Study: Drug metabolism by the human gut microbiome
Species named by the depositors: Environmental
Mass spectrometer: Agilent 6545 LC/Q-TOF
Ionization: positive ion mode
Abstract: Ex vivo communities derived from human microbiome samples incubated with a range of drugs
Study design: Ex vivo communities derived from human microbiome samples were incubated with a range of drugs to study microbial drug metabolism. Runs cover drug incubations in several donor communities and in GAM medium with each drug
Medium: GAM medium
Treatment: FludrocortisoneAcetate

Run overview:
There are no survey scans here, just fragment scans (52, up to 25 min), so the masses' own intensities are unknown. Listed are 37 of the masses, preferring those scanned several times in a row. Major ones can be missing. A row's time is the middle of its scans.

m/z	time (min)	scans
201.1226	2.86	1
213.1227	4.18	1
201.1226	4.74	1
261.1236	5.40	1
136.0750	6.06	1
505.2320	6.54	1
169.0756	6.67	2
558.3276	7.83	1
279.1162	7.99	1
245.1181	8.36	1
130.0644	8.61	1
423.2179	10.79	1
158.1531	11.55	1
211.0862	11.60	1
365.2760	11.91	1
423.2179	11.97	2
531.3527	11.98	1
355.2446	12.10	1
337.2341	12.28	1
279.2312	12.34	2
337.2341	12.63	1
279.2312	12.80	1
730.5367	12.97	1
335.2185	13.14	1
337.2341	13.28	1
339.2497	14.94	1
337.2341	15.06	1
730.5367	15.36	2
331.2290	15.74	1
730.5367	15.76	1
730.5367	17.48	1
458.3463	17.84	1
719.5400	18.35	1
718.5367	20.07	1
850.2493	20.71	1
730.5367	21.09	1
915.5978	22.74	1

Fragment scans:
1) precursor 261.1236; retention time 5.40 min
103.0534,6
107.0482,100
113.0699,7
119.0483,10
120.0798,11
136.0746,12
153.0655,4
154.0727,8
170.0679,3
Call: Tentative: cyclo(tyrosyl-prolyl) (C14H16N2O3, [M+H]+), N1C(=O)C2CCCN2C(=O)C1Cc1ccc(O)cc1, or a close isomer. Class: Organic acids and derivatives / Carboxylic acids and derivatives.
Fragment ions: 107.0482 C7H7O+ (loss of C7H10N2O2) | 113.0699 C5H9N2O+ (loss of C9H8O2) | 119.0483 C8H7O+ (loss of C6H10N2O2) | 136.0746 C8H10NO+ (loss of C6H7NO2) | 153.0655 C7H9N2O2+ (loss of C7H8O)

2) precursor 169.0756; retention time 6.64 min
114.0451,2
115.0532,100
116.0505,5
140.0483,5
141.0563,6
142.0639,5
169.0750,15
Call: [M+H]+, C11H8N2, c1ccc2c(c1)[nH]c1cnccc12, Norharman [level 2]. Belongs to Organoheterocyclic compounds > Indoles and derivatives.
Fragment ions: 115.0532 C9H7+ (loss of C2H2N2) | 140.0483 C10H6N+ (loss of CH3N) | 142.0639 C10H8N+ (loss of HCN) | 169.0750 C11H9N2+ precursor

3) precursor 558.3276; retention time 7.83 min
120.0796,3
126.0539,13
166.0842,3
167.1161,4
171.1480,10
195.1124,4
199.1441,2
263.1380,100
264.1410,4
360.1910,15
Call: Likely CC(C)C(N)C(=O)NC(C(=O)N1CCCC1C(=O)N1CCCC1C(=O)NC(Cc1ccccc1)C(=O)O)C(C)C or a close isomer (C29H43N5O6, [M+H]+). Likely class: Polypeptides.
Fragment ions: 126.0539 C6H8NO2+ | 171.1480 C9H19N2O+ | 195.1124 C10H15N2O2+ | 263.1380 C14H19N2O3+ | 360.1910 C19H26N3O4+ (loss of C10H18N2O2)

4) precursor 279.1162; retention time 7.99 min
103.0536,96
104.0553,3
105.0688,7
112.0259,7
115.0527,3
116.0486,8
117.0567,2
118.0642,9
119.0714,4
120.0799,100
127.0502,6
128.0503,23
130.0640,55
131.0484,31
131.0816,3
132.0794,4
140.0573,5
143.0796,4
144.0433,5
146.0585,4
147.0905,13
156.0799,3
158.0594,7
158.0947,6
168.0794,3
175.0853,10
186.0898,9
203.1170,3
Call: C14H19N2O2S+; most likely C14H18N2O2S as [M+H]+. No structure assigned.
Fragment ions: 103.0536 C8H7+ (loss of C6H12N2O2S) | 105.0688 C8H9+ (loss of C6H10N2O2S) | 116.0486 C8H6N+ (loss of C6H13NO2S) | 118.0642 C8H8N+ (loss of C6H11NO2S) | 120.0799 C8H10N+ (loss of C6H9NO2S) | 127.0502 C5H7N2O2+ (loss of C9H12S) | 128.0503 C9H6N+ (loss of C5H13NO2S) | 130.0640 C9H8N+ (loss of C5H11NO2S) | 131.0484 C9H7O+ (loss of C5H12N2OS) | 132.0794 C9H10N+ (loss of C5H9NO2S) | 143.0796 C6H11N2O2+ (loss of C8H8S) | 144.0433 C9H6NO+ (loss of C5H13NOS) | 146.0585 C9H8NO+ (loss of C5H11NOS) | 147.0905 C9H11N2+ (loss of C5H8O2S) | 158.0594 C10H8NO+ (loss of C4H11NOS) | 158.0947 C11H12N+ (loss of C3H7NO2S) | 175.0853 C10H11N2O+ (loss of C4H8OS) | 186.0898 C12H12NO+ (loss of C2H7NOS)
Possible structures for C14H18N2O2S [M+H]+ (probability): 3-benzyl-6-(2-methylsulfanylethyl)piperazine-2,5-dione, CSCCC1NC(=O)C(Cc2ccccc2)NC1=O (in silico) 0.21 | other 0.79

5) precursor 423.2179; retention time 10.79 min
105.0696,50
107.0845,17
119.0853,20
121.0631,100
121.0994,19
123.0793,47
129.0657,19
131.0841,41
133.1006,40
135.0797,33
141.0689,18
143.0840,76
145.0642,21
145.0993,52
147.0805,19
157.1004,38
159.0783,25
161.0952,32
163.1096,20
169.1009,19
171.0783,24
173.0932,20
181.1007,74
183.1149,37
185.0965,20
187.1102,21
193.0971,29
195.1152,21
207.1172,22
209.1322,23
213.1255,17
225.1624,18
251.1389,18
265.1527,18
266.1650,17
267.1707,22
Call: Tentative: Fludrocortisone acetate (C23H31FO6, [M+H]+), CC(=O)OCC(=O)C1(O)CCC2C3CCC4=CC(=O)CCC4(C)C3(F)C(O)CC21C, or a close isomer. Compound class: Lipids and lipid-like molecules > Steroids and steroid derivatives.
Fragment ions: 107.0845 C8H11+ | 121.0631 C8H9O+ | 123.0793 C8H11O+ | 131.0841 C10H11+ | 143.0840 C11H11+ | 145.0993 C11H13+ | 171.0783 C12H11O+ | 183.1149 C14H15+ | 195.1152 C15H15+

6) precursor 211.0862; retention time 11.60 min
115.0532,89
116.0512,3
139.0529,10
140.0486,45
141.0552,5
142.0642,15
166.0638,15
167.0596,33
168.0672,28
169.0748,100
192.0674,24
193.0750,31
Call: C13H11N2O+; most likely C13H10N2O as [M+H]+. No structure assigned.
Fragment ions: 115.0532 C9H7+ (loss of C4H4N2O) | 139.0529 C11H7+ (loss of C2H4N2O) | 140.0486 C10H6N+ (loss of C3H5NO) | 142.0642 C10H8N+ (loss of C3H3NO) | 166.0638 C12H8N+ (loss of CH3NO) | 167.0596 C11H7N2+ (loss of C2H4O) | 169.0748 C11H9N2+ (loss of C2H2O) | 193.0750 C13H9N2+ (loss of H2O)

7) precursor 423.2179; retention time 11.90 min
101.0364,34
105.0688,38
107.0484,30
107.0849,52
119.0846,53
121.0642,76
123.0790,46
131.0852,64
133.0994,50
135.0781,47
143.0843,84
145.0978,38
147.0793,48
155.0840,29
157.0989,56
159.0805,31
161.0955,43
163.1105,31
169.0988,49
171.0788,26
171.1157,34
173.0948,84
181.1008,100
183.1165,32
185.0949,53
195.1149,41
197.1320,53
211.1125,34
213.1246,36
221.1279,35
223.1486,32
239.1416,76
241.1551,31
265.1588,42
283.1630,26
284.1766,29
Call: C23H32FO6+; most likely C23H31FO6 as [M+H]+. No structure assigned. Likely class: Steroids and steroid derivatives.
Fragment ions: 105.0688 C8H9+ | 107.0484 C7H7O+ | 119.0846 C9H11+ | 123.0790 C8H11O+ | 133.0994 C10H13+ | 143.0843 C11H11+ | 147.0793 C10H11O+ | 155.0840 C12H11+ | 163.1105 C11H15O+ | 171.0788 C12H11O+ | 171.1157 C13H15+ | 173.0948 C12H13O+ | 195.1149 C15H15+ | 265.1588 C16H22FO2+ (loss of C7H10O4)
Possible structures for C23H31FO6 [M+H]+ (probability): CC12CCC(=O)C=C1CCC1C3CCC4(OCOC45COCO5)C3(C)CC(O)C12F 0.08 | Fludrocortisone acetate, CC(=O)OCC(=O)C1(O)CCC2C3CCC4=CC(=O)CCC4(C)C3(F)C(O)CC21C 0.05 | CC1(C)OC2CC3C4CCC5=CC(=O)CCC5(C)C4(F)C(O)CC3(C)C2(C(=O)O)O1 0.04 | CC(=O)OC1(C(=O)CO)CCC2C3CCC4=CC(=O)CCC4(C)C3(F)C(O)CC21C 0.03 | other 0.80

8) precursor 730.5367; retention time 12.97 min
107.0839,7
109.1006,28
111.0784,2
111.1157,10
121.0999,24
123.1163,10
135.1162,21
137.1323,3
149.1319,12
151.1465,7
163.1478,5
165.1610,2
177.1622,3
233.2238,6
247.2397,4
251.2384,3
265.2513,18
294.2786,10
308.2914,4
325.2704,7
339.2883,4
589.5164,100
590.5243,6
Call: Fragments are those of a phosphatidylethanolamine. Mass fits PE 35:2, C40H76NO8P, as [M+H]+.
Fragment ions: 107.0839 C8H11+ | 109.1006 C8H13+ | 111.1157 C8H15+ | 121.0999 C9H13+ | 123.1163 C9H15+ | 135.1162 C10H15+ | 149.1319 C11H17+ | 151.1465 C11H19+ | 163.1478 C12H19+ | 233.2238 C17H29+ | 247.2397 C18H31+ | 265.2513 C18H33O+ | 294.2786 C19H36NO+ | 325.2704 C20H37O3+ | 339.2883 C21H39O3+ | 589.5164 C38H69O4+ (loss of C2H8NO4P) | 590.5243 C34H73NO4P+ (loss of C6H4O4)

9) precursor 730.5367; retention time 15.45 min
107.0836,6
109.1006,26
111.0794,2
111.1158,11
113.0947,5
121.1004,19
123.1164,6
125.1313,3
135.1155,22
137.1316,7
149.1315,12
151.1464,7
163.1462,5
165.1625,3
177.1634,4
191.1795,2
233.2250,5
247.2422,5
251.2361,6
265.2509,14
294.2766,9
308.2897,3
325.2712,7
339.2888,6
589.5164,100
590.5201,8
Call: Fragments are those of a phosphatidylethanolamine. Mass fits PE 35:2, C40H76NO8P, as [M+H]+.
Fragment ions: 109.1006 C8H13+ | 111.1158 C8H15+ | 113.0947 C7H13O+ | 121.1004 C9H13+ | 123.1164 C9H15+ | 135.1155 C10H15+ | 137.1316 C10H17+ | 149.1315 C11H17+ | 151.1464 C11H19+ | 163.1462 C12H19+ | 233.2250 C17H29+ | 247.2422 C18H31+ | 251.2361 C17H31O+ | 265.2509 C18H33O+ | 294.2766 C19H36NO+ | 325.2712 C20H37O3+ | 339.2888 C21H39O3+ | 589.5164 C38H69O4+ (loss of C2H8NO4P)

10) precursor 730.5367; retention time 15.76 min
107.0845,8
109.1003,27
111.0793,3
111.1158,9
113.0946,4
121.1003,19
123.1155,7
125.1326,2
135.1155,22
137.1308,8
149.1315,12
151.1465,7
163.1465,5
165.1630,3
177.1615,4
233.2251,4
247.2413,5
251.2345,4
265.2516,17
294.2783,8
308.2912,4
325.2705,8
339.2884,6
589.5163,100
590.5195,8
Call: PE 35:2, C40H76NO8P, [M+H]+; phosphatidylethanolamine by its class-specific fragments.
Fragment ions: 107.0845 C8H11+ | 109.1003 C8H13+ | 111.1158 C8H15+ | 121.1003 C9H13+ | 123.1155 C9H15+ | 135.1155 C10H15+ | 137.1308 C10H17+ | 149.1315 C11H17+ | 151.1465 C11H19+ | 163.1465 C12H19+ | 233.2251 C17H29+ | 247.2413 C18H31+ | 265.2516 C18H33O+ | 294.2783 C19H36NO+ | 325.2705 C20H37O3+ | 339.2884 C21H39O3+ | 589.5163 C38H69O4+ (loss of C2H8NO4P)

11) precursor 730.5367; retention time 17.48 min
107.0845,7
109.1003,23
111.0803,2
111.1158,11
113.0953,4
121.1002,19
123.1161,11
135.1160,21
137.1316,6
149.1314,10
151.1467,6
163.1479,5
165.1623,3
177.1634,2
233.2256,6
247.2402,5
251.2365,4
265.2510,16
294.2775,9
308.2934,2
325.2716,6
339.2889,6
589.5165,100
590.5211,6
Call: PE 35:2, C40H76NO8P, [M+H]+; phosphatidylethanolamine by its class-specific fragments.
Fragment ions: 107.0845 C8H11+ | 109.1003 C8H13+ | 111.1158 C8H15+ | 113.0953 C7H13O+ | 121.1002 C9H13+ | 123.1161 C9H15+ | 135.1160 C10H15+ | 137.1316 C10H17+ | 149.1314 C11H17+ | 151.1467 C11H19+ | 163.1479 C12H19+ | 233.2256 C17H29+ | 247.2402 C18H31+ | 251.2365 C17H31O+ | 265.2510 C18H33O+ | 294.2775 C19H36NO+ | 325.2716 C20H37O3+ | 339.2889 C21H39O3+ | 589.5165 C38H69O4+ (loss of C2H8NO4P)

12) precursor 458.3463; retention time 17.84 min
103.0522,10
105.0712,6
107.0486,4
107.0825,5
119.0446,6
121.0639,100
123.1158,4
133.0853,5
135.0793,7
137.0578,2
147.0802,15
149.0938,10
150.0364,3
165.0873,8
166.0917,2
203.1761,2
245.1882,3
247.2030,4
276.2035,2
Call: Tentatively CCCCCCCCCc1ccc(OCCOCCOCCOCCOCCO)cc1 (C25H44O6, [M+NH4]+).
Fragment ions: 121.0639 C8H9O+ | 135.0793 C9H11O+ | 147.0802 C10H11O+ | 247.2030 C17H27O+
Possible structures for C25H44O6 [M+NH4]+ (probability): CCCCCCCCCc1ccc(OCCOCCOCCOCCOCCO)cc1 0.62 | other 0.38

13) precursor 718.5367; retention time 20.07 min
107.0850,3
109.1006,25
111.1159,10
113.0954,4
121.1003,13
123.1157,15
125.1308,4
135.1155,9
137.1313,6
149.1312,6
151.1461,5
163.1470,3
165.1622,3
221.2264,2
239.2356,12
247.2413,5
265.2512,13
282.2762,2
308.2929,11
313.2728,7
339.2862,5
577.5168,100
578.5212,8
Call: Level 3: PE 34:1 | C39H76NO8P | [M+H]+.
Fragment ions: 109.1006 C8H13+ | 111.1159 C8H15+ | 121.1003 C9H13+ | 123.1157 C9H15+ | 135.1155 C10H15+ | 137.1313 C10H17+ | 149.1312 C11H17+ | 239.2356 C16H31O+ | 247.2413 C18H31+ | 265.2512 C18H33O+ | 308.2929 C20H38NO+ | 313.2728 C19H37O3+ | 339.2862 C21H39O3+ | 577.5168 C37H69O4+ (loss of C2H8NO4P)

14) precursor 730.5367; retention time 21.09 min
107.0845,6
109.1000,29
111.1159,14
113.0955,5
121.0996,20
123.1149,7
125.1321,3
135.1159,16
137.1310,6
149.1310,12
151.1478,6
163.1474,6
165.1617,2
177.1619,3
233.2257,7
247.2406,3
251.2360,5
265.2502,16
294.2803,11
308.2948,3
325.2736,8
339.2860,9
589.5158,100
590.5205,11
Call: Lipid: PE 35:2 (C40H76NO8P, [M+H]+). Only the total of carbons and double bonds is known.
Fragment ions: 107.0845 C8H11+ | 109.1000 C8H13+ | 111.1159 C8H15+ | 113.0955 C7H13O+ | 121.0996 C9H13+ | 135.1159 C10H15+ | 137.1310 C10H17+ | 149.1310 C11H17+ | 151.1478 C11H19+ | 163.1474 C12H19+ | 233.2257 C17H29+ | 251.2360 C17H31O+ | 265.2502 C18H33O+ | 294.2803 C19H36NO+ | 325.2736 C20H37O3+ | 339.2860 C21H39O3+ | 589.5158 C38H69O4+ (loss of C2H8NO4P)

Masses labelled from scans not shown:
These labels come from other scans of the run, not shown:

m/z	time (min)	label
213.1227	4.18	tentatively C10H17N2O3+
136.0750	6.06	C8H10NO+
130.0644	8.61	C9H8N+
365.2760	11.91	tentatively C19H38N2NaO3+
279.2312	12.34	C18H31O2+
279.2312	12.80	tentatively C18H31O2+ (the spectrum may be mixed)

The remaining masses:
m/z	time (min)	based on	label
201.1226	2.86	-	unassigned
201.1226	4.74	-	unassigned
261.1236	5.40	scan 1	tentatively cyclo(tyrosyl-prolyl) or an isomer, C14H16N2O3 [M+H]+
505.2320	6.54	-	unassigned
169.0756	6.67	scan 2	putatively Norharman, C11H8N2 [M+H]+
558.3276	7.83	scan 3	likely CC(C)C(N)C(=O)NC(C(=O)N1CCCC1C(=O)N1CCCC1C(=O)NC(Cc1ccccc1)C(=O)O)C(C)C or an isomer, C29H43N5O6 [M+H]+
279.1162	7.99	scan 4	probably C14H18N2O2S [M+H]+
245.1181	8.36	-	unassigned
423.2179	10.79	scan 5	tentatively Fludrocortisone acetate or an isomer, C23H31FO6 [M+H]+
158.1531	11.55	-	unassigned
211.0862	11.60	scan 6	probably C13H10N2O [M+H]+
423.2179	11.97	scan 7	probably C23H31FO6 [M+H]+
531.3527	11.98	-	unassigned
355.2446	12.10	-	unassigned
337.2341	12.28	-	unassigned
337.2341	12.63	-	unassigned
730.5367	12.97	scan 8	PE 35:2, C40H76NO8P [M+H]+
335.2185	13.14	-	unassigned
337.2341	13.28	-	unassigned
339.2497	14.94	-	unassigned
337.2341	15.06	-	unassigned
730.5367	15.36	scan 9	PE 35:2, C40H76NO8P [M+H]+
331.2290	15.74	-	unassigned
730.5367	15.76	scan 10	PE 35:2, C40H76NO8P [M+H]+
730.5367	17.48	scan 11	PE 35:2, C40H76NO8P [M+H]+
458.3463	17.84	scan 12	tentatively CCCCCCCCCc1ccc(OCCOCCOCCOCCOCCO)cc1, C25H44O6 [M+NH4]+, usually a lab contaminant
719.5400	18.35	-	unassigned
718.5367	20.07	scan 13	PE 34:1, C39H76NO8P [M+H]+
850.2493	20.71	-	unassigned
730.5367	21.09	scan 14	PE 35:2, C40H76NO8P [M+H]+
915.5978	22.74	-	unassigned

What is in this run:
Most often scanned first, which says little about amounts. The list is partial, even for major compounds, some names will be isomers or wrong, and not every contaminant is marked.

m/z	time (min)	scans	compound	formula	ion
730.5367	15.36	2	PE 35:2	C40H76NO8P	[M+H]+
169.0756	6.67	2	putatively Norharman	C11H8N2	[M+H]+
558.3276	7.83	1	likely CC(C)C(N)C(=O)NC(C(=O)N1CCCC1C(=O)N1CCCC1C(=O)NC(Cc1ccccc1)C(=O)O)C(C)C or an isomer	C29H43N5O6	[M+H]+
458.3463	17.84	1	tentatively CCCCCCCCCc1ccc(OCCOCCOCCOCCOCCO)cc1, usually a lab contaminant	C25H44O6	[M+NH4]+
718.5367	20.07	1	PE 34:1	C39H76NO8P	[M+H]+
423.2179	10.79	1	tentatively Fludrocortisone acetate or an isomer	C23H31FO6	[M+H]+
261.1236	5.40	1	tentatively cyclo(tyrosyl-prolyl) or an isomer	C14H16N2O3	[M+H]+